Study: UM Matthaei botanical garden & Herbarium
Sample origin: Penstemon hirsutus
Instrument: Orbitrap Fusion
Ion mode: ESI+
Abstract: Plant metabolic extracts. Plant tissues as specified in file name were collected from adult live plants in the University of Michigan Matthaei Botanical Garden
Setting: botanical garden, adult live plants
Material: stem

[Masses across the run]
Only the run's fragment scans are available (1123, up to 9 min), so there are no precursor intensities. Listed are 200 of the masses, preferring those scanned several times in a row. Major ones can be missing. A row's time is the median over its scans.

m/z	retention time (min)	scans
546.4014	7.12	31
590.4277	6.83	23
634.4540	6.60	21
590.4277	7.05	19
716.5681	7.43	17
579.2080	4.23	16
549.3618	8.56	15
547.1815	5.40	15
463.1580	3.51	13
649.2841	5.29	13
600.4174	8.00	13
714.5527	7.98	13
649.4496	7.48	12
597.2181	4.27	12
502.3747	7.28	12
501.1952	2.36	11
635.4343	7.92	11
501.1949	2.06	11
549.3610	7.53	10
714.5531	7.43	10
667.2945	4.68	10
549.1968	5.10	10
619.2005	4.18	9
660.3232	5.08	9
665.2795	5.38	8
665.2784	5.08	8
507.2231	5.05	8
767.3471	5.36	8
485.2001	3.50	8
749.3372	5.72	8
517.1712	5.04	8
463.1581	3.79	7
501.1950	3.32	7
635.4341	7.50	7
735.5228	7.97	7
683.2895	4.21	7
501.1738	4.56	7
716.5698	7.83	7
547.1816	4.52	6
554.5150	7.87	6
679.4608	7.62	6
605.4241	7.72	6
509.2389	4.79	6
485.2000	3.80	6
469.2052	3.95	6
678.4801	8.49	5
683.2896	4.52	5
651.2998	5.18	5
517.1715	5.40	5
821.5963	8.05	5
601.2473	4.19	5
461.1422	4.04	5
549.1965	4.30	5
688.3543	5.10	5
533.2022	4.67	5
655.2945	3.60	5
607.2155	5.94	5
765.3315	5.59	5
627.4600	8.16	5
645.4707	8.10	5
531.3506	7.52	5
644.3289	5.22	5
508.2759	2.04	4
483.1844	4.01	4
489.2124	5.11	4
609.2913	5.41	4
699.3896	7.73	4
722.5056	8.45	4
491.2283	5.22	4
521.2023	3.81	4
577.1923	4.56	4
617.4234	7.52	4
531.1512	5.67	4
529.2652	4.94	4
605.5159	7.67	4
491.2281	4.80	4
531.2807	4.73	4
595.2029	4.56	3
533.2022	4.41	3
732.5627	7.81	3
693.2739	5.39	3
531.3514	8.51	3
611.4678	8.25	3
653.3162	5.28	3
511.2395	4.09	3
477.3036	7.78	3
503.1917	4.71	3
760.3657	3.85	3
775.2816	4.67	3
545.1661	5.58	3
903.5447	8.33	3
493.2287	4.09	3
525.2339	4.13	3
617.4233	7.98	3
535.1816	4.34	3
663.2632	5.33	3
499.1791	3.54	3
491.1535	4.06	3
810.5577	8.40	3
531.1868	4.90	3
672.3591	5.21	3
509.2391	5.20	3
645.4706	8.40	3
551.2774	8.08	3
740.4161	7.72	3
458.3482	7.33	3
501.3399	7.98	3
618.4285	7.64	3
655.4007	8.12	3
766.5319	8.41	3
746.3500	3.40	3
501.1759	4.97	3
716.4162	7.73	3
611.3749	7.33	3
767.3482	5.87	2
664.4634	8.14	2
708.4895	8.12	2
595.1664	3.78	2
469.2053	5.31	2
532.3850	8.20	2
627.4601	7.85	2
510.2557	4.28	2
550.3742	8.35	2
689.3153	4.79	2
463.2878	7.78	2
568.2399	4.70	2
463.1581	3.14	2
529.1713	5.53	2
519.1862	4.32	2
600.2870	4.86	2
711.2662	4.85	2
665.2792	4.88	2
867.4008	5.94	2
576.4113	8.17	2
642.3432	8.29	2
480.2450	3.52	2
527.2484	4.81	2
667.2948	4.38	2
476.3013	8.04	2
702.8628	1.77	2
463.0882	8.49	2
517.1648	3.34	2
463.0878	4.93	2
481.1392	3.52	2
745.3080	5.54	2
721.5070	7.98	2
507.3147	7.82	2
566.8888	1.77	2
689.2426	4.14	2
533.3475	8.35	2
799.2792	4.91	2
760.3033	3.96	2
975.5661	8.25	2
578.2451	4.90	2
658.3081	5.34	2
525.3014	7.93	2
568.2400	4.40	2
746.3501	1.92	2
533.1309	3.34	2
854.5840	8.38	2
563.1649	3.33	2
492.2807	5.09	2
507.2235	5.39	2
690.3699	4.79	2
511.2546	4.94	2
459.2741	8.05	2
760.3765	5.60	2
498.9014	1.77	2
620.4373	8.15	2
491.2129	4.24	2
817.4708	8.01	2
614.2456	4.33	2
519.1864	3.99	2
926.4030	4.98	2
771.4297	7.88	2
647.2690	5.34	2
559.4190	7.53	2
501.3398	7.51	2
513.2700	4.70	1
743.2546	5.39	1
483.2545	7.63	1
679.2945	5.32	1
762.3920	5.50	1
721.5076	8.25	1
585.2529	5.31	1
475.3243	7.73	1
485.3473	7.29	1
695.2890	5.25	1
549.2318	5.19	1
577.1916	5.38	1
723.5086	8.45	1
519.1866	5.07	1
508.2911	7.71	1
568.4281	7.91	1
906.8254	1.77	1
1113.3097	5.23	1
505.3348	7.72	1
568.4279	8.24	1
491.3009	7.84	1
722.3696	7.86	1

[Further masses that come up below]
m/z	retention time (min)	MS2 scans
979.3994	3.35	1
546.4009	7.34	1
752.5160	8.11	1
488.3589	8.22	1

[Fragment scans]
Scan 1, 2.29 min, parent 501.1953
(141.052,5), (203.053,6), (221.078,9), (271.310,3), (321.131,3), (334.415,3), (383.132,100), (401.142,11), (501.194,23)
Tentatively Kanokoside B, CC(C)CC(=O)OC1OC=C(COC2OC(CO)C(O)C(O)C2O)C2CC(O)C(O)(CO)C12 or a related isomer (C21H34O12, [M+Na]+). Estimated probability 0.66. Likely class: Prenol lipids.
Fragment ions: 501.194: C21H34NaO12+ (precursor); 401.142: C16H26NaO10+; 383.132: C16H24NaO9+; 221.078: C10H14NaO4+; 203.053: C6H12NaO6+; 141.052: C5H10NaO3+

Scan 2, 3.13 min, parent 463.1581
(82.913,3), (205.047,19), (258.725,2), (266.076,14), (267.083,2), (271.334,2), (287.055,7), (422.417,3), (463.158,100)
Tentatively COc1cc(C(O)C(CO)Oc2c(OC)cc(C(O)C(O)CO)cc2OC)ccc1O (C21H28O10, [M+Na]+). Estimated probability 0.57.
Fragment ions: 463.158: C21H28NaO10+ (precursor); 267.083: C11H16NaO6+; 266.076: C11H15NaO6+•; 205.047: C9H10NaO4+
Structure candidates for C21H28O10 [M+Na]+, most likely first: 57% COc1cc(C(O)C(CO)Oc2c(OC)cc(C(O)C(O)CO)cc2OC)ccc1O; 43% something else

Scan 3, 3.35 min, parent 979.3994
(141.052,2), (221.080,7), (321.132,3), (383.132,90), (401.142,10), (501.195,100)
Tentatively Kanokoside B, CC(C)CC(=O)OC1OC=C(COC2OC(CO)C(O)C(O)C2O)C2CC(O)C(O)(CO)C12 or a related isomer (C21H34O12, [2M+Na]+). This ion alone may not settle the call. Estimated probability 0.62.
Fragment ions: 401.142: C16H26NaO10+; 383.132: C16H24NaO9+; 221.080: C10H14NaO4+

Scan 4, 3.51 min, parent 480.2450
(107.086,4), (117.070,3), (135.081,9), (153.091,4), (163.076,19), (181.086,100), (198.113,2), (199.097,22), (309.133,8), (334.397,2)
Tentatively Patrinoside, CC(C)CC(=O)OC1OC=C(COC2OC(CO)C(O)C(O)C2O)C2CC(O)C(CO)C12 or a related isomer (C21H34O11, [M+NH4]+). Estimated probability 0.51. Likely class: Prenol lipids.
Fragment ions: 199.097: C10H15O4+; 181.086: C10H13O3+; 163.076: C10H11O2+; 135.081: C9H11O+
Structure candidates for C21H34O11 [M+NH4]+, most likely first: 29% Patrinoside, CC(C)CC(=O)OC1OC=C(COC2OC(CO)C(O)C(O)C2O)C2CC(O)C(CO)C12; 9% Valerosidate, CC(C)CC(=O)OC1OC=C(COC2OC(CO)C(O)C(O)C2O)C2CC(O)C(C)(O)C12; 62% something else

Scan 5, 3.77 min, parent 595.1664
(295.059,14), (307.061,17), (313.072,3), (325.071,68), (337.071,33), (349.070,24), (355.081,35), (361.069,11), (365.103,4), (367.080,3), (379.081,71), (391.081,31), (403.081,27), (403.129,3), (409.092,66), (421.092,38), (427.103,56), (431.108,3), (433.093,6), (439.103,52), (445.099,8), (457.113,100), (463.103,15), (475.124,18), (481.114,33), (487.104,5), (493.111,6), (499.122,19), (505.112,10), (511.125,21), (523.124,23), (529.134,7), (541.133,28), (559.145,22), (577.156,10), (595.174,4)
Level 2: Vicenin 2 | C27H30O15 | [M+H]+ | O=c1cc(-c2ccc(O)cc2)oc2c(C3OC(CO)C(O)C(O)C3O)c(O)c(C3OC(CO)C(O)C(O)C3O)c(O)c12.
Fragment ions: 559.145: C27H27O13+ (loss of 2 H2O); 541.133: C27H25O12+ (loss of 3 H2O); 523.124: C27H23O11+; 511.125: C26H23O11+; 505.112: C27H21O10+; 499.122: C25H23O11+; 493.111: C26H21O10+; 481.114: C25H21O10+; 463.103: C25H19O9+; 457.113: C23H21O10+; 445.099: C18H21O13+; 433.093: C24H17O8+; 427.103: C22H19O9+; 367.080: C20H15O7+; 365.103: C21H17O6+; 355.081: C19H15O7+; 337.071: C19H13O6+; 325.071: C18H13O6+; 313.072: C17H13O6+; 307.061: C18H11O5+; 295.059: C17H11O5+

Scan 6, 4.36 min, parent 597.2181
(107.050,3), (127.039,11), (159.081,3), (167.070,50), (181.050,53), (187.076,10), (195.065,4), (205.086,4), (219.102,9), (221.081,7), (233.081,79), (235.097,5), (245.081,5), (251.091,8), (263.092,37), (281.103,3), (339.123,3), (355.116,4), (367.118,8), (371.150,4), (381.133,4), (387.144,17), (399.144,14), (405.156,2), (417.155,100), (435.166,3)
Tentatively COc1cc(C(=O)C2COC(c3cc(OC)c(OC4OC(CO)C(O)C(O)C4O)c(OC)c3)C2CO)cc(OC)c1O or a related isomer (C28H36O14, [M+H]+). Estimated probability 0.52.
Fragment ions: 417.155: C22H25O8+; 399.144: C22H23O7+; 387.144: C21H23O7+; 263.092: C14H15O5+; 251.091: C13H15O5+; 245.081: C14H13O4+; 235.097: C13H15O4+; 233.081: C13H13O4+; 221.081: C12H13O4+; 219.102: C13H15O3+; 205.086: C12H13O3+; 187.076: C12H11O2+; 181.050: C9H9O4+; 167.070: C9H11O3+; 127.039: C6H7O3+

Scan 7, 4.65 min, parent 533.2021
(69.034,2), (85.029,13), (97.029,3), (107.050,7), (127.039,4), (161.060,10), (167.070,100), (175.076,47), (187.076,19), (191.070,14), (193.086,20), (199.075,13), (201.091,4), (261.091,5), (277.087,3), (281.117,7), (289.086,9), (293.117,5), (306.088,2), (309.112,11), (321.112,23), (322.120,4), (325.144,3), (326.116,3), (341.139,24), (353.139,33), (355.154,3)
Tentatively COc1cc(C2Oc3c(OC)cc(C=CCO)cc3C2COC2OC(CO)C(O)C(O)C2O)cc(OC)c1O or a related isomer (C27H34O12, [M+H-H2O]+). Estimated probability 0.52. Likely class: 2-arylbenzofuran flavonoids.
Fragment ions: 353.139: C21H21O5+; 341.139: C20H21O5+; 321.112: C20H17O4+; 309.112: C19H17O4+; 293.117: C19H17O3+; 289.086: C19H13O3+; 281.117: C18H17O3+; 261.091: C18H13O2+; 201.091: C13H13O2+; 199.075: C13H11O2+; 193.086: C11H13O3+; 191.070: C11H11O3+; 187.076: C12H11O2+; 175.076: C11H11O2+; 167.070: C9H11O3+; 161.060: C10H9O2+; 107.050: C7H7O+; 85.029: C4H5O2+

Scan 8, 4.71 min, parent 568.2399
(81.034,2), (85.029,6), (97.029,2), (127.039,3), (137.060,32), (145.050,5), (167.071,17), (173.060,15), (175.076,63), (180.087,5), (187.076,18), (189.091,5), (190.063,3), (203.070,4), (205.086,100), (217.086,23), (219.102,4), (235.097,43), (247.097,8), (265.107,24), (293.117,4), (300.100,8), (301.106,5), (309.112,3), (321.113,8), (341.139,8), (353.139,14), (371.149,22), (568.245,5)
Elutes with scan 7, and the two masses fit one molecule, C27H34O12, as [M+H-H2O]+ there and [M+NH4]+ here. Going by this scan only: Tentatively Isoeucommin A, COc1cc(C2OCC3C(c4cc(OC)c(O)c(OC)c4)OCC23)ccc1OC1OC(CO)C(O)C(O)C1O or a related isomer (C27H34O12, [M+NH4]+). Estimated probability 0.52. Likely class: Lignan glycosides.
Fragment ions: 568.245: C27H38NO12+ (precursor); 371.149: C21H23O6+; 341.139: C20H21O5+; 301.106: C17H17O5+; 265.107: C14H17O5+; 247.097: C14H15O4+; 235.097: C13H15O4+; 217.086: C13H13O3+; 205.086: C12H13O3+; 189.091: C12H13O2+; 187.076: C12H11O2+; 180.087: C6H14NO5+; 175.076: C11H11O2+; 173.060: C11H9O2+; 167.071: C9H11O3+; 145.050: C6H9O4+; 137.060: C8H9O2+; 85.029: C4H5O2+
Structure candidates for C27H34O12 [M+NH4]+, most likely first: 26% Isoeucommin A, COc1cc(C2OCC3C(c4cc(OC)c(O)c(OC)c4)OCC23)ccc1OC1OC(CO)C(O)C(O)C1O; 11% Eucommin A, COc1cc(C2OCC3C(c4cc(OC)c(OC5OC(CO)C(O)C(O)C5O)c(OC)c4)OCC23)ccc1O; 63% something else

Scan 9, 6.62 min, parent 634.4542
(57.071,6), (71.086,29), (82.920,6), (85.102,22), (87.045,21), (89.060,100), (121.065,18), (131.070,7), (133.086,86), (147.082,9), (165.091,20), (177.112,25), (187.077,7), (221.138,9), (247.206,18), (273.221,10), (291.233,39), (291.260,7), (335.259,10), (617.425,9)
Nonoxynol-9, C33H60O10, [M+NH4]+, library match (level 2). SMILES CCCCCCCCCc1ccc(OCCOCCOCCOCCOCCOCCOCCOCCOCCO)cc1 Regioisomers cannot be ruled out by MS2.
Fragment ions: 617.425: C33H61O10+ (loss of NH3); 335.259: C21H35O3+ (piece *CCOCCOCCOc1ccc(CCCCCCCCC)cc1); 291.233: C19H31O2+ (piece *CCOCCOc1ccc(CCCCCCCCC)cc1); 273.221: C19H29O+; 247.206: C17H27O+ (piece *CCOc1ccc(CCCCCCCCC)cc1); 221.138: C10H21O5+ (piece *CCOCCOCCOCCOCCO); 177.112: C8H17O4+ (piece *CCOCCOCCOCCO); 165.091: C10H13O2+; 147.082: C10H11O+; 133.086: C6H13O3+ (piece *CCOCCOCCO); 131.070: C6H11O3+; 121.065: C8H9O+; 89.060: C4H9O2+ (piece *CCOCCO); 87.045: C4H7O2+; 85.102: C6H13+ (piece *CCCCCC); 71.086: C5H11+ (piece *CCCCC); 57.071: C4H9+ (piece *CCCC)

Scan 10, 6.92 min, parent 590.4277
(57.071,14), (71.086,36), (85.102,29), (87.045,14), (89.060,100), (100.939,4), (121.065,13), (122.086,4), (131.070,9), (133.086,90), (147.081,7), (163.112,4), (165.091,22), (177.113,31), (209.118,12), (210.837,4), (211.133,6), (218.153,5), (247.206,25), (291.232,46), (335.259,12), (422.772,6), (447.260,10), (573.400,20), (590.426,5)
Tentatively CCCCCCCCCc1ccc(OCCOCCOCCOCCOCCOCCOCCOCCO)cc1 or a related isomer (C31H56O9, [M+NH4]+). Estimated probability 0.53. Likely class: Phenol ethers.
Fragment ions: 590.426: C31H60NO9+ (precursor); 573.400: C31H57O9+ (loss of NH3); 447.260: C22H39O9+; 291.232: C19H31O2+; 247.206: C17H27O+; 211.133: C12H19O3+; 209.118: C12H17O3+; 165.091: C10H13O2+; 163.112: C11H15O+; 147.081: C10H11O+; 131.070: C6H11O3+; 121.065: C8H9O+; 87.045: C4H7O2+; 85.102: C6H13+; 71.086: C5H11+; 57.071: C4H9+
Structure candidates for C31H56O9 [M+NH4]+, most likely first: 42% CCCCCCCCCc1ccc(OCCOCCOCCOCCOCCOCCOCCOCCO)cc1; 7% CCCCCCC(C)(C)c1ccc(OCCOCCOCCOCCOCCOCCOCCOCCO)cc1; 3% CCC(C)CCC(CC)c1ccc(OCCOCCOCCOCCOCCOCCOCCOCCO)cc1; 48% something else

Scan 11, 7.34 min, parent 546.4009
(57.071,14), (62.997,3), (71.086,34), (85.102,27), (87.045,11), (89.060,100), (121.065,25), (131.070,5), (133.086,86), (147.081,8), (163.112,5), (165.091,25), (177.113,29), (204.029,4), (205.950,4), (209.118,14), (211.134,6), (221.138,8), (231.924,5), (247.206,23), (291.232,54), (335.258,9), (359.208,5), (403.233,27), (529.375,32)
Tentatively CCCCCCCCCc1ccc(OCCOCCOCCOCCOCCOCCOCCO)cc1 or a related isomer (C29H52O8, [M+NH4]+). Estimated probability 0.52. Likely class: Benzene and substituted derivatives.
Fragment ions: 529.375: C29H53O8+ (loss of NH3); 403.233: C20H35O8+; 359.208: C18H31O7+; 291.232: C19H31O2+; 247.206: C17H27O+; 211.134: C12H19O3+; 209.118: C12H17O3+; 165.091: C10H13O2+; 163.112: C11H15O+; 147.081: C10H11O+; 131.070: C6H11O3+; 121.065: C8H9O+; 87.045: C4H7O2+; 85.102: C6H13+; 71.086: C5H11+; 57.071: C4H9+
Structure candidates for C29H52O8 [M+NH4]+, most likely first: 22% CCCCCCCCCc1ccc(OCCOCCOCCOCCOCCOCCOCCO)cc1; 18% CCCCCCC(C)(C)c1ccc(OCCOCCOCCOCCOCCOCCOCCO)cc1; 60% something else

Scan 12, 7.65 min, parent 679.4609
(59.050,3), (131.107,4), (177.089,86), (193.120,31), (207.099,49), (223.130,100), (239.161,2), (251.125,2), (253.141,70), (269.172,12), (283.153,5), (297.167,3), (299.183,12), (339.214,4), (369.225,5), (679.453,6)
[M+Na]+ of C33H68O12, probably PPG (11), CC(O)COC(C)COC(C)COC(C)COC(C)COC(C)COC(C)COC(C)COC(C)COC(C)COC(C)CO. Estimated probability 0.76. Likely class: Organooxygen compounds. This ion alone may not settle the call.
Fragment ions: 679.453: C33H68NaO12+ (precursor); 299.183: C14H28NaO5+; 269.172: C13H26NaO4+

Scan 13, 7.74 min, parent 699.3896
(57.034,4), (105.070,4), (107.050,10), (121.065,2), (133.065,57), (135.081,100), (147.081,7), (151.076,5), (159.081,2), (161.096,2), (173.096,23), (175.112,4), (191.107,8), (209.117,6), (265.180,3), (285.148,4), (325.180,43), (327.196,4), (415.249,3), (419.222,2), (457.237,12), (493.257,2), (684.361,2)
Tentatively CCCCOCC(O)COc1ccc(C(C)(C)c2ccc(OCC(O)COc3ccc(C(C)(C)c4ccc(OCC5CO5)cc4)cc3)cc2)cc1 or a related isomer (C43H54O8, [M+H]+). Estimated probability 0.52. Likely class: Benzene and substituted derivatives.
Fragment ions: 457.237: C30H33O4+; 327.196: C21H27O3+; 325.180: C21H25O3+; 209.117: C12H17O3+; 191.107: C12H15O2+; 175.112: C12H15O+; 173.096: C12H13O+; 151.076: C9H11O2+; 147.081: C10H11O+; 135.081: C9H11O+; 133.065: C9H9O+; 107.050: C7H7O+; 105.070: C8H9+; 57.034: C3H5O+
Structure candidates for C43H54O8 [M+H]+, most likely first: 40% CCCCOCC(O)COc1ccc(C(C)(C)c2ccc(OCC(O)COc3ccc(C(C)(C)c4ccc(OCC5CO5)cc4)cc3)cc2)cc1; 12% CC(C)COCC(O)COc1ccc(C(C)(C)c2ccc(OCC(O)COc3ccc(C(C)(C)c4ccc(OCC5CO5)cc4)cc3)cc2)cc1; 48% something else

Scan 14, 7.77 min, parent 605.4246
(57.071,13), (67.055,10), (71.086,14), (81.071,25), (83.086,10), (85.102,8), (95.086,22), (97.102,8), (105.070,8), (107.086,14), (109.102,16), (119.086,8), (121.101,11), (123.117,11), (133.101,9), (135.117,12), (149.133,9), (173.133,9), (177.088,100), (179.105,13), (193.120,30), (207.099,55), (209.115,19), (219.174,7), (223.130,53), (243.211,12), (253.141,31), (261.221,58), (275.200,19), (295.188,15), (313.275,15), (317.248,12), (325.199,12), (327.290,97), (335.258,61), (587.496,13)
[M+Na]+ of C30H62O10; probably Polidocanol, CCCCCCCCCCCCOCCOCCOCCOCCOCCOCCOCCOCCOCCO or a near isomer. This ion alone may not settle the call. Estimated probability 0.76.
Fragment ions: 327.290: C20H39O3+; 317.248: C21H33O2+; 313.275: C19H37O3+; 275.200: C18H27O2+; 261.221: C18H29O+; 243.211: C18H27+; 219.174: C15H23O+; 173.133: C13H17+; 149.133: C11H17+; 135.117: C10H15+; 133.101: C10H13+; 123.117: C9H15+; 121.101: C9H13+; 119.086: C9H11+; 109.102: C8H13+; 107.086: C8H11+; 105.070: C8H9+; 97.102: C7H13+; 95.086: C7H11+; 85.102: C6H13+; 83.086: C6H11+; 81.071: C6H9+; 71.086: C5H11+; 67.055: C5H7+; 57.071: C4H9+

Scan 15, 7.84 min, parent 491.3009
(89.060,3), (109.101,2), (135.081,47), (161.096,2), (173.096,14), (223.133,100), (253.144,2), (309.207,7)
[M+H]+ of C28H42O7, probably CCCCOCCOCC(O)COc1ccc(C(C)(C)c2ccc(OCC(O)COC)cc2)cc1. Estimated probability 0.76. Likely class: Benzene and substituted derivatives.
Fragment ions: 309.207: C18H29O4+ (piece *C(C)(C)c1ccc(OCC(O)COCCOCCCC)cc1); 223.133: C13H19O3+ (piece *C(C)(C)c1ccc(OCC(O)COC)cc1); 173.096: C12H13O+; 135.081: C9H11O+
Structure candidates for C28H42O7 [M+H]+, most likely first: 76% CCCCOCCOCC(O)COc1ccc(C(C)(C)c2ccc(OCC(O)COC)cc2)cc1; 24% something else

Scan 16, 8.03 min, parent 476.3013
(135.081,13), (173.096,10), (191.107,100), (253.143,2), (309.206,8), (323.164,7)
[M+NH4]+ of C27H38O6, probably CCCCOCCOCC(O)COc1ccc(C(C)(C)c2ccc(OCC3CO3)cc2)cc1. Estimated probability 0.78. Likely class: Benzene and substituted derivatives.
Fragment ions: 309.206: C18H29O4+ (piece *C(C)(C)c1ccc(OCC(O)COCCOCCCC)cc1); 191.107: C12H15O2+ (piece *C(C)(C)c1ccc(OCC2CO2)cc1); 173.096: C12H13O+; 135.081: C9H11O+
Structure candidates for C27H38O6 [M+NH4]+, most likely first: 78% CCCCOCCOCC(O)COc1ccc(C(C)(C)c2ccc(OCC3CO3)cc2)cc1; 22% something else

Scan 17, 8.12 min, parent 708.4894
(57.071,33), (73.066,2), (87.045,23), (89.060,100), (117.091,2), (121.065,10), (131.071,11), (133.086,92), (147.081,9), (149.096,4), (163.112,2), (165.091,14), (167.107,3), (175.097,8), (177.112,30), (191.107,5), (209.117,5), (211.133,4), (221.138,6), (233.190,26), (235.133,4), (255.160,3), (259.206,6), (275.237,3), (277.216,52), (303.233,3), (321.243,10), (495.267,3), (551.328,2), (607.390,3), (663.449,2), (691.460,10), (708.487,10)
Tentatively Octoxynol-11, CC(C)(C)CC(C)(C)c1ccc(OCCOCCOCCOCCOCCOCCOCCOCCOCCOCCOCCO)cc1 (C36H66O12, [M+NH4]+). Estimated probability 0.64.
Fragment ions: 708.487: C36H70NO12+ (precursor); 691.460: C36H67O12+ (loss of NH3); 321.243: C20H33O3+; 277.216: C18H29O2+; 259.206: C18H27O+; 233.190: C16H25O+; 221.138: C10H21O5+; 209.117: C12H17O3+; 191.107: C12H15O2+; 177.112: C8H17O4+; 175.097: C8H15O4+; 165.091: C10H13O2+; 147.081: C10H11O+; 133.086: C6H13O3+; 131.071: C6H11O3+; 121.065: C8H9O+; 89.060: C4H9O2+; 87.045: C4H7O2+; 57.071: C4H9+
Structure candidates for C36H66O12 [M+NH4]+, most likely first: 64% Octoxynol-11, CC(C)(C)CC(C)(C)c1ccc(OCCOCCOCCOCCOCCOCCOCCOCCOCCOCCOCCO)cc1; 3% CCCCCCCCc1ccc(OCCOCCOCCOCCOCCOCCOCCOCCOCCOCCOCCO)cc1; 33% something else

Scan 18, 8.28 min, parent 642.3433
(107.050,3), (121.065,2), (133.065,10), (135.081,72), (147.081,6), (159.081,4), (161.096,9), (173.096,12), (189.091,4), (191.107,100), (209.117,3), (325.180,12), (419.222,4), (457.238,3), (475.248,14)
[M+NH4]+ of C39H44O7, probably CC(C)(c1ccc(OCC(O)COc2ccc(C(C)(C)c3ccc(OCC4CO4)cc3)cc2)cc1)c1ccc(OCC2CO2)cc1. Estimated probability 0.70. Likely class: Benzene and substituted derivatives.
Fragment ions: 475.248: C30H35O5+; 325.180: C21H25O3+; 191.107: C12H15O2+ (piece *C(C)(C)c1ccc(OCC2CO2)cc1); 173.096: C12H13O+; 161.096: C11H13O+; 147.081: C10H11O+; 135.081: C9H11O+; 133.065: C9H9O+
Structure candidates for C39H44O7 [M+NH4]+, most likely first: 70% CC(C)(c1ccc(OCC(O)COc2ccc(C(C)(C)c3ccc(OCC4CO4)cc3)cc2)cc1)c1ccc(OCC2CO2)cc1; 30% something else

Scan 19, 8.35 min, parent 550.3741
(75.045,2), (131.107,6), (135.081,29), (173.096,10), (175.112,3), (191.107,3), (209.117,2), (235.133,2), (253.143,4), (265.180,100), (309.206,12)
Tentatively CCCCOCCOCC(O)COc1ccc(C(C)(C)c2ccc(OCC(O)COCCCC)cc2)cc1 (C31H48O7, [M+NH4]+). Estimated probability 0.65. Likely class: Benzene and substituted derivatives.
Fragment ions: 309.206: C18H29O4+; 265.180: C16H25O3+; 253.143: C14H21O4+; 173.096: C12H13O+; 135.081: C9H11O+; 131.107: C7H15O2+
Structure candidates for C31H48O7 [M+NH4]+, most likely first: 65% CCCCOCCOCC(O)COc1ccc(C(C)(C)c2ccc(OCC(O)COCCCC)cc2)cc1; 3% CC(C)COCCOCC(O)COc1ccc(C(C)(C)c2ccc(OCC(O)COCC(C)C)cc2)cc1 (in silico); 32% something else

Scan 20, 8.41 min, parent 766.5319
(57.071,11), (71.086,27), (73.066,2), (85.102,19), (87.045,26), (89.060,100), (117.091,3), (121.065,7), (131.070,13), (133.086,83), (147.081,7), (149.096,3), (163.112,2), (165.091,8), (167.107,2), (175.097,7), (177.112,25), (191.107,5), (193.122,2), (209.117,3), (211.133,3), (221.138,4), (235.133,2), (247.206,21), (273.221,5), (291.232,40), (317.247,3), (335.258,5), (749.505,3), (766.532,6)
Tentatively CCCCCCCCCc1ccc(OCCOCCOCCOCCOCCOCCOCCOCCOCCOCCOCCOCCO)cc1 or a related isomer (C39H72O13, [M+NH4]+). Estimated probability 0.52.
Fragment ions: 766.532: C39H76NO13+ (precursor); 335.258: C21H35O3+; 291.232: C19H31O2+; 273.221: C19H29O+; 247.206: C17H27O+; 221.138: C10H21O5+; 191.107: C12H15O2+; 177.112: C8H17O4+; 175.097: C8H15O4+; 165.091: C10H13O2+; 147.081: C10H11O+; 133.086: C6H13O3+; 131.070: C6H11O3+; 121.065: C8H9O+; 89.060: C4H9O2+; 87.045: C4H7O2+; 85.102: C6H13+; 71.086: C5H11+; 57.071: C4H9+
Structure candidates for C39H72O13 [M+NH4]+, most likely first: 33% CCCCCCCCCc1ccc(OCCOCCOCCOCCOCCOCCOCCOCCOCCOCCOCCOCCO)cc1; 4% CCCCCCC(C)(C)c1ccc(OCCOCCOCCOCCOCCOCCOCCOCCOCCOCCOCCOCCO)cc1; 63% something else

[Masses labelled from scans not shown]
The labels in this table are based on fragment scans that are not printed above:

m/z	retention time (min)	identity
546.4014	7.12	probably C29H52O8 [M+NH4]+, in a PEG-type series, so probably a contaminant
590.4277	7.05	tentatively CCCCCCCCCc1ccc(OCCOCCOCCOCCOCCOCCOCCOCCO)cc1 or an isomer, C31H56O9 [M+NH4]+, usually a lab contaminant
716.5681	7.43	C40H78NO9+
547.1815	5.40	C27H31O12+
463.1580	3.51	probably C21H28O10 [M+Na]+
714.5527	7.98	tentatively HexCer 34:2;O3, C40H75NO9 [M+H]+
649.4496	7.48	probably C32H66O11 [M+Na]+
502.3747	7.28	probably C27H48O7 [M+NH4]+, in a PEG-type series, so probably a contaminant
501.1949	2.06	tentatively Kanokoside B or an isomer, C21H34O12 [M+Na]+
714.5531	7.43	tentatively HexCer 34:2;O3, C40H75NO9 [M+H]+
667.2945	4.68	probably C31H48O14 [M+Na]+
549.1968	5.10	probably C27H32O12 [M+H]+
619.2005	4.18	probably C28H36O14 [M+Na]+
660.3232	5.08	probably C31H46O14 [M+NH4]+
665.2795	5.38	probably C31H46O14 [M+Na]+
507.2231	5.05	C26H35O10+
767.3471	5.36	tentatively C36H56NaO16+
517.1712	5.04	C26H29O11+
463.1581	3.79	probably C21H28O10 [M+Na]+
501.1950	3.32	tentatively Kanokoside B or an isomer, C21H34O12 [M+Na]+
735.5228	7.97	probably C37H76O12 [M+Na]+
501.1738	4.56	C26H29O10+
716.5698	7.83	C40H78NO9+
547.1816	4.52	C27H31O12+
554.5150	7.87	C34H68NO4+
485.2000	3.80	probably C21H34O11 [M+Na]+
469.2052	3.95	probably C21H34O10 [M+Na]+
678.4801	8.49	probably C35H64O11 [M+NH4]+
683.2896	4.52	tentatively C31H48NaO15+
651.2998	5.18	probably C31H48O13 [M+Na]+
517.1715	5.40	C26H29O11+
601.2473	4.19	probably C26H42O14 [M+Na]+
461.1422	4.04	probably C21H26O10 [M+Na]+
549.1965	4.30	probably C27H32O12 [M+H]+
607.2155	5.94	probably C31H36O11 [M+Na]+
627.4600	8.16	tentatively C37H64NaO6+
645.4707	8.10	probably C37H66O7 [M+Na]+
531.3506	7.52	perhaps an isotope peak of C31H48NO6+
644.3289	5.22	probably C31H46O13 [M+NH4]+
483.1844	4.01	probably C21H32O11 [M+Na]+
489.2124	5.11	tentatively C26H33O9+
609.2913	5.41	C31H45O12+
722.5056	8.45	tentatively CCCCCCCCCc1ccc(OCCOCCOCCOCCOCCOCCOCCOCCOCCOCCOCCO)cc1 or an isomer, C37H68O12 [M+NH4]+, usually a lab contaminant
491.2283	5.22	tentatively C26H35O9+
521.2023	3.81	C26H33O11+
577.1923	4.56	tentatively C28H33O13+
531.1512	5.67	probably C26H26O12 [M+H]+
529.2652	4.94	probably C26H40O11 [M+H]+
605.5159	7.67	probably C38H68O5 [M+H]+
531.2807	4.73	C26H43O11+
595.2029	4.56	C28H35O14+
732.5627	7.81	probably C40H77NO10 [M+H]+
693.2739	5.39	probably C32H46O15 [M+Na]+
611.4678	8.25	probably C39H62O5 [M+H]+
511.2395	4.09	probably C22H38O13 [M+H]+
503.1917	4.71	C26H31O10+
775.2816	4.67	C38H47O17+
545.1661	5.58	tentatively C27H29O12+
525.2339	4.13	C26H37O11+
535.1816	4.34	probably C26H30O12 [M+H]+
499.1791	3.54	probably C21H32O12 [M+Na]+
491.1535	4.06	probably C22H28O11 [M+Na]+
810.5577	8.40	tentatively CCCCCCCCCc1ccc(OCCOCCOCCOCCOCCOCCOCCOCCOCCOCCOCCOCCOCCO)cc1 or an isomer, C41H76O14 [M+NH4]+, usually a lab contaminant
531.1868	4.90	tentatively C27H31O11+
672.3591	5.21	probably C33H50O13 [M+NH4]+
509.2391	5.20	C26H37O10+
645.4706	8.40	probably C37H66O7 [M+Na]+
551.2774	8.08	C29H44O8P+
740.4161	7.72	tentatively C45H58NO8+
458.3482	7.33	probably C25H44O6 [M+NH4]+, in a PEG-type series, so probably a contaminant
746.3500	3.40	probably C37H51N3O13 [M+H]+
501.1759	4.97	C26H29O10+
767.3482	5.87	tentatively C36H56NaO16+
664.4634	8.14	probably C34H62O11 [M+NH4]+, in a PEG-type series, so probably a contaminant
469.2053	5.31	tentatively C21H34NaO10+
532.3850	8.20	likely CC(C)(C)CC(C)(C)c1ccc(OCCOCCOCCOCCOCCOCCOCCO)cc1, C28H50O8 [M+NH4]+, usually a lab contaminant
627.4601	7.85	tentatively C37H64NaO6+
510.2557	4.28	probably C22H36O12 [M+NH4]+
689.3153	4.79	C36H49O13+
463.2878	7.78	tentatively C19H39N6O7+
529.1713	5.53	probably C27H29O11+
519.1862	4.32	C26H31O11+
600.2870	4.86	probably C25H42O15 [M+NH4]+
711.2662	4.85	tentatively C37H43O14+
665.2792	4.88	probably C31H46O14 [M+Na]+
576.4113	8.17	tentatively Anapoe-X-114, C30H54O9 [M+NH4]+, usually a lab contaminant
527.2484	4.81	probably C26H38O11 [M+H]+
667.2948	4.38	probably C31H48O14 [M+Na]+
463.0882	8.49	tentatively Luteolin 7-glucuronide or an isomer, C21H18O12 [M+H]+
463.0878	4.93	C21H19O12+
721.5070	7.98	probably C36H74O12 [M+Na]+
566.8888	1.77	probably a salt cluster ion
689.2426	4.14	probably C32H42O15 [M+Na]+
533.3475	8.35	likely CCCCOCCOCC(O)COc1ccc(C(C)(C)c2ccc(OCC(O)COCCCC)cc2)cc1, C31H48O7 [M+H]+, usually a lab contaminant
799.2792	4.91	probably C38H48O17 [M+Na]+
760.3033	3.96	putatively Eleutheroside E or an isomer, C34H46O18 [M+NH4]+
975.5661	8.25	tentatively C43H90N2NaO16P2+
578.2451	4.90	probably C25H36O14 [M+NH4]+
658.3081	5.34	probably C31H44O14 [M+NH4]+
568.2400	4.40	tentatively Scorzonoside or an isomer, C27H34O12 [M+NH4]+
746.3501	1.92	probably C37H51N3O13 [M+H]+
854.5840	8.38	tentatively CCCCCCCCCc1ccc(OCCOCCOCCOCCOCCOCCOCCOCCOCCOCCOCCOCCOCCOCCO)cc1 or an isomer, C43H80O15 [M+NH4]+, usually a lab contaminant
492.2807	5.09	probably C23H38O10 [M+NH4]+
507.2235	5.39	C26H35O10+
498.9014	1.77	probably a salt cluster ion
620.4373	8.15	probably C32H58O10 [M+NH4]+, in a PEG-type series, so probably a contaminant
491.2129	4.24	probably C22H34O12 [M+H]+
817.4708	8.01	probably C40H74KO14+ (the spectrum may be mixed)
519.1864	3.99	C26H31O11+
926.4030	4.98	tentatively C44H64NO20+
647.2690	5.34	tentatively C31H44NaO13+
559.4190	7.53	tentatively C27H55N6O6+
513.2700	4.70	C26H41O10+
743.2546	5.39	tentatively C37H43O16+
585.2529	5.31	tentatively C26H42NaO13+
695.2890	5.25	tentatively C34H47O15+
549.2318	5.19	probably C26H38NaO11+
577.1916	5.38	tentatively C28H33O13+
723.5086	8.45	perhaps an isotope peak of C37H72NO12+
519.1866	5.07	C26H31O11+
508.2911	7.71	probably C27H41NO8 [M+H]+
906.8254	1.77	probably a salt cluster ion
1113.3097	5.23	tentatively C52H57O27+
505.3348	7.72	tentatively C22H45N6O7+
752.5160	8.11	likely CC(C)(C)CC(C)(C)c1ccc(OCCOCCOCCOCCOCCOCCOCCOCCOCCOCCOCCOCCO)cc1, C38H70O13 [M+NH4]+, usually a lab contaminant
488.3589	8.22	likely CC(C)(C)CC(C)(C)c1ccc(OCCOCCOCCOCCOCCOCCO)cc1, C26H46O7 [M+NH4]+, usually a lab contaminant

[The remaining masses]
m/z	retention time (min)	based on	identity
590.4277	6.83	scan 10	tentatively CCCCCCCCCc1ccc(OCCOCCOCCOCCOCCOCCOCCOCCO)cc1 or an isomer, C31H56O9 [M+NH4]+, usually a lab contaminant
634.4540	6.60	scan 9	putatively Nonoxynol-9, C33H60O10 [M+NH4]+, usually a lab contaminant
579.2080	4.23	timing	probably [M+H-H2O]+ of the molecule that gives 597.2181 (C28H36O14)
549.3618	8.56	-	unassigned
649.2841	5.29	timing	probably [M+Na]+ of the molecule that gives 644.3289 (C31H46O13)
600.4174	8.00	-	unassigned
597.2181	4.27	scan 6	tentatively COc1cc(C(=O)C2COC(c3cc(OC)c(OC4OC(CO)C(O)C(O)C4O)c(OC)c3)C2CO)cc(OC)c1O or an isomer, C28H36O14 [M+H]+
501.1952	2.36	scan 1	tentatively Kanokoside B or an isomer, C21H34O12 [M+Na]+
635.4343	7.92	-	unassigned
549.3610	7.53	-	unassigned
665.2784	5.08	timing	probably [M+Na]+ of the molecule that gives 660.3232 (C31H46O14)
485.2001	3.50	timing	probably [M+Na]+ of the molecule that gives 480.2450 (tentatively Patrinoside or an isomer)
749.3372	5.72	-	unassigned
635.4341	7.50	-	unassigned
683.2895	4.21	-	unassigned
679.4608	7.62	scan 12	likely PPG (11), C33H68O12 [M+Na]+, usually a lab contaminant
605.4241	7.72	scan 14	likely Polidocanol or an isomer, C30H62O10 [M+Na]+, usually a lab contaminant
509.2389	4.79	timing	probably [M+H-H2O]+ of the molecule that gives 527.2484 (C26H38O11)
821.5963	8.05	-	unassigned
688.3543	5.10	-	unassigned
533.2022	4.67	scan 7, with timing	tentatively COc1cc(C2Oc3c(OC)cc(C=CCO)cc3C2COC2OC(CO)C(O)C(O)C2O)cc(OC)c1O or an isomer, C27H34O12 [M+H-H2O]+, though it may just be [M+H-H2O]+ of the molecule that gives 568.2399 (tentatively Isoeucommin A or an isomer)
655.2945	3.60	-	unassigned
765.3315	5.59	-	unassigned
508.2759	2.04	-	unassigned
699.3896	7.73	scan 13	tentatively CCCCOCC(O)COc1ccc(C(C)(C)c2ccc(OCC(O)COc3ccc(C(C)(C)c4ccc(OCC5CO5)cc4)cc3)cc2)cc1 or an isomer, C43H54O8 [M+H]+
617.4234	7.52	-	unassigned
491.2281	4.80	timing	probably [M+H-2H2O]+ of the molecule that gives 527.2484 (C26H38O11)
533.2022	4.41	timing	probably [M+H-H2O]+ of the molecule that gives 568.2400 (tentatively Scorzonoside or an isomer)
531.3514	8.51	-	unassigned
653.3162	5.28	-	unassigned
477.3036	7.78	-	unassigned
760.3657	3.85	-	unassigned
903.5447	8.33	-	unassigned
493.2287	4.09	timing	probably [M+H-H2O]+ of the molecule that gives 511.2395 (C22H38O13)
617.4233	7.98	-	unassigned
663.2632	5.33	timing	probably [M+Na]+ of the molecule that gives 658.3081 (C31H44O14)
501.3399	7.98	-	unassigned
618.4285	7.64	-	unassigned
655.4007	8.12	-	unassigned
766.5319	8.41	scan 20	tentatively CCCCCCCCCc1ccc(OCCOCCOCCOCCOCCOCCOCCOCCOCCOCCOCCOCCO)cc1 or an isomer, C39H72O13 [M+NH4]+, usually a lab contaminant
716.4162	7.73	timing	probably [M+NH4]+ of the molecule that gives 699.3896 (C43H54O8)
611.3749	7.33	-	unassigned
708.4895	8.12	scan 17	tentatively Octoxynol-11, C36H66O12 [M+NH4]+, usually a lab contaminant
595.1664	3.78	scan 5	putatively Vicenin 2, C27H30O15 [M+H]+
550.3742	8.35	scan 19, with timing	probably [M+NH4]+ of the molecule that gives 533.3475 (C31H48O7), usually a lab contaminant
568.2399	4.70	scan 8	tentatively Isoeucommin A or an isomer, C27H34O12 [M+NH4]+
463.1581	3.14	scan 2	tentatively COc1cc(C(O)C(CO)Oc2c(OC)cc(C(O)C(O)CO)cc2OC)ccc1O, C21H28O10 [M+Na]+
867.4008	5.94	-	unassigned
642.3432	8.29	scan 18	likely CC(C)(c1ccc(OCC(O)COc2ccc(C(C)(C)c3ccc(OCC4CO4)cc3)cc2)cc1)c1ccc(OCC2CO2)cc1, C39H44O7 [M+NH4]+, usually a lab contaminant
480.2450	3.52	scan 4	tentatively Patrinoside or an isomer, C21H34O11 [M+NH4]+
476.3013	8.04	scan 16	likely CCCCOCCOCC(O)COc1ccc(C(C)(C)c2ccc(OCC3CO3)cc2)cc1, C27H38O6 [M+NH4]+, usually a lab contaminant
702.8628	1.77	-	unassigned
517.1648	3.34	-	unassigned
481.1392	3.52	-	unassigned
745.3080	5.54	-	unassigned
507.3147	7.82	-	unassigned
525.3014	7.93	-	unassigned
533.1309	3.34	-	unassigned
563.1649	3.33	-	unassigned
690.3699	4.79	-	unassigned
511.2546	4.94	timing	probably [M+H-H2O]+ of the molecule that gives 529.2652 (C26H40O11)
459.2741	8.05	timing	probably [M+H]+ of the molecule that gives 476.3013 (C27H38O6), usually a lab contaminant
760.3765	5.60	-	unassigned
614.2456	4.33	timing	probably [M+NH4]+ of the molecule that gives 597.2181 (C28H36O14)
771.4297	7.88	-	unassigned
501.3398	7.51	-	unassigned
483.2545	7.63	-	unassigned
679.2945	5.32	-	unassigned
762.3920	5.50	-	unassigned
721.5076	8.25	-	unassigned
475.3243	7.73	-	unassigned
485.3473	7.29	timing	probably [M+H]+ of the molecule that gives 502.3747 (C27H48O7), in a PEG-type series, so probably a contaminant
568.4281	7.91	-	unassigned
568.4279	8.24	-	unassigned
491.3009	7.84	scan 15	likely CCCCOCCOCC(O)COc1ccc(C(C)(C)c2ccc(OCC(O)COC)cc2)cc1, C28H42O7 [M+H]+
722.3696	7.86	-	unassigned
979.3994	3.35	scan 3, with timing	probably [2M+Na]+ of the molecule that gives 501.1950 (tentatively Kanokoside B or an isomer)
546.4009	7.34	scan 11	tentatively CCCCCCCCCc1ccc(OCCOCCOCCOCCOCCOCCOCCO)cc1 or an isomer, C29H52O8 [M+NH4]+, usually a lab contaminant

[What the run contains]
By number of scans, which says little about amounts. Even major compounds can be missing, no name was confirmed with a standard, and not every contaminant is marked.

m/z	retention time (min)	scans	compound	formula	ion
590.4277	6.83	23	tentatively CCCCCCCCCc1ccc(OCCOCCOCCOCCOCCOCCOCCOCCO)cc1 or an isomer, usually a lab contaminant	C31H56O9	[M+NH4]+
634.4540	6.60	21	putatively Nonoxynol-9, usually a lab contaminant	C33H60O10	[M+NH4]+
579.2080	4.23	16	tentatively COc1cc(C(=O)C2COC(c3cc(OC)c(OC4OC(CO)C(O)C(O)C4O)c(OC)c3)C2CO)cc(OC)c1O or an isomer	C28H36O14	probably [M+H-H2O]+
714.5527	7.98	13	tentatively HexCer 34:2;O3	C40H75NO9	[M+H]+
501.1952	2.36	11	tentatively Kanokoside B or an isomer	C21H34O12	[M+Na]+
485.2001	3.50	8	tentatively Patrinoside or an isomer	C21H34O11	probably [M+Na]+
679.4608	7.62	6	likely PPG (11), usually a lab contaminant	C33H68O12	[M+Na]+
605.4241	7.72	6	likely Polidocanol or an isomer, usually a lab contaminant	C30H62O10	[M+Na]+
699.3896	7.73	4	tentatively CCCCOCC(O)COc1ccc(C(C)(C)c2ccc(OCC(O)COc3ccc(C(C)(C)c4ccc(OCC5CO5)cc4)cc3)cc2)cc1 or an isomer	C43H54O8	[M+H]+
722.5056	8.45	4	tentatively CCCCCCCCCc1ccc(OCCOCCOCCOCCOCCOCCOCCOCCOCCOCCOCCO)cc1 or an isomer, usually a lab contaminant	C37H68O12	[M+NH4]+
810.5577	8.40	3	tentatively CCCCCCCCCc1ccc(OCCOCCOCCOCCOCCOCCOCCOCCOCCOCCOCCOCCOCCO)cc1 or an isomer, usually a lab contaminant	C41H76O14	[M+NH4]+
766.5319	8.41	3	tentatively CCCCCCCCCc1ccc(OCCOCCOCCOCCOCCOCCOCCOCCOCCOCCOCCOCCO)cc1 or an isomer, usually a lab contaminant	C39H72O13	[M+NH4]+
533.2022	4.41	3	tentatively Scorzonoside or an isomer	C27H34O12	probably [M+H-H2O]+
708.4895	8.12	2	tentatively Octoxynol-11, usually a lab contaminant	C36H66O12	[M+NH4]+
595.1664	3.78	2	putatively Vicenin 2	C27H30O15	[M+H]+
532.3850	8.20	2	likely CC(C)(C)CC(C)(C)c1ccc(OCCOCCOCCOCCOCCOCCOCCO)cc1, usually a lab contaminant	C28H50O8	[M+NH4]+
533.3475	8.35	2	likely CCCCOCCOCC(O)COc1ccc(C(C)(C)c2ccc(OCC(O)COCCCC)cc2)cc1, usually a lab contaminant	C31H48O7	[M+H]+
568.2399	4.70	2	tentatively Isoeucommin A or an isomer	C27H34O12	[M+NH4]+
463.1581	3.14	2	tentatively COc1cc(C(O)C(CO)Oc2c(OC)cc(C(O)C(O)CO)cc2OC)ccc1O	C21H28O10	[M+Na]+
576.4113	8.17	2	tentatively Anapoe-X-114, usually a lab contaminant	C30H54O9	[M+NH4]+
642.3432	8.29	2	likely CC(C)(c1ccc(OCC(O)COc2ccc(C(C)(C)c3ccc(OCC4CO4)cc3)cc2)cc1)c1ccc(OCC2CO2)cc1, usually a lab contaminant	C39H44O7	[M+NH4]+
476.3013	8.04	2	likely CCCCOCCOCC(O)COc1ccc(C(C)(C)c2ccc(OCC3CO3)cc2)cc1, usually a lab contaminant	C27H38O6	[M+NH4]+
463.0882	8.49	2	tentatively Luteolin 7-glucuronide or an isomer	C21H18O12	[M+H]+
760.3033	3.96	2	putatively Eleutheroside E or an isomer	C34H46O18	[M+NH4]+
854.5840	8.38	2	tentatively CCCCCCCCCc1ccc(OCCOCCOCCOCCOCCOCCOCCOCCOCCOCCOCCOCCOCCOCCO)cc1 or an isomer, usually a lab contaminant	C43H80O15	[M+NH4]+
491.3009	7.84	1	likely CCCCOCCOCC(O)COc1ccc(C(C)(C)c2ccc(OCC(O)COC)cc2)cc1	C28H42O7	[M+H]+
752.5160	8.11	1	likely CC(C)(C)CC(C)(C)c1ccc(OCCOCCOCCOCCOCCOCCOCCOCCOCCOCCOCCOCCO)cc1, usually a lab contaminant	C38H70O13	[M+NH4]+
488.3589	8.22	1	likely CC(C)(C)CC(C)(C)c1ccc(OCCOCCOCCOCCOCCOCCO)cc1, usually a lab contaminant	C26H46O7	[M+NH4]+
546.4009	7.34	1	tentatively CCCCCCCCCc1ccc(OCCOCCOCCOCCOCCOCCOCCO)cc1 or an isomer, usually a lab contaminant	C29H52O8	[M+NH4]+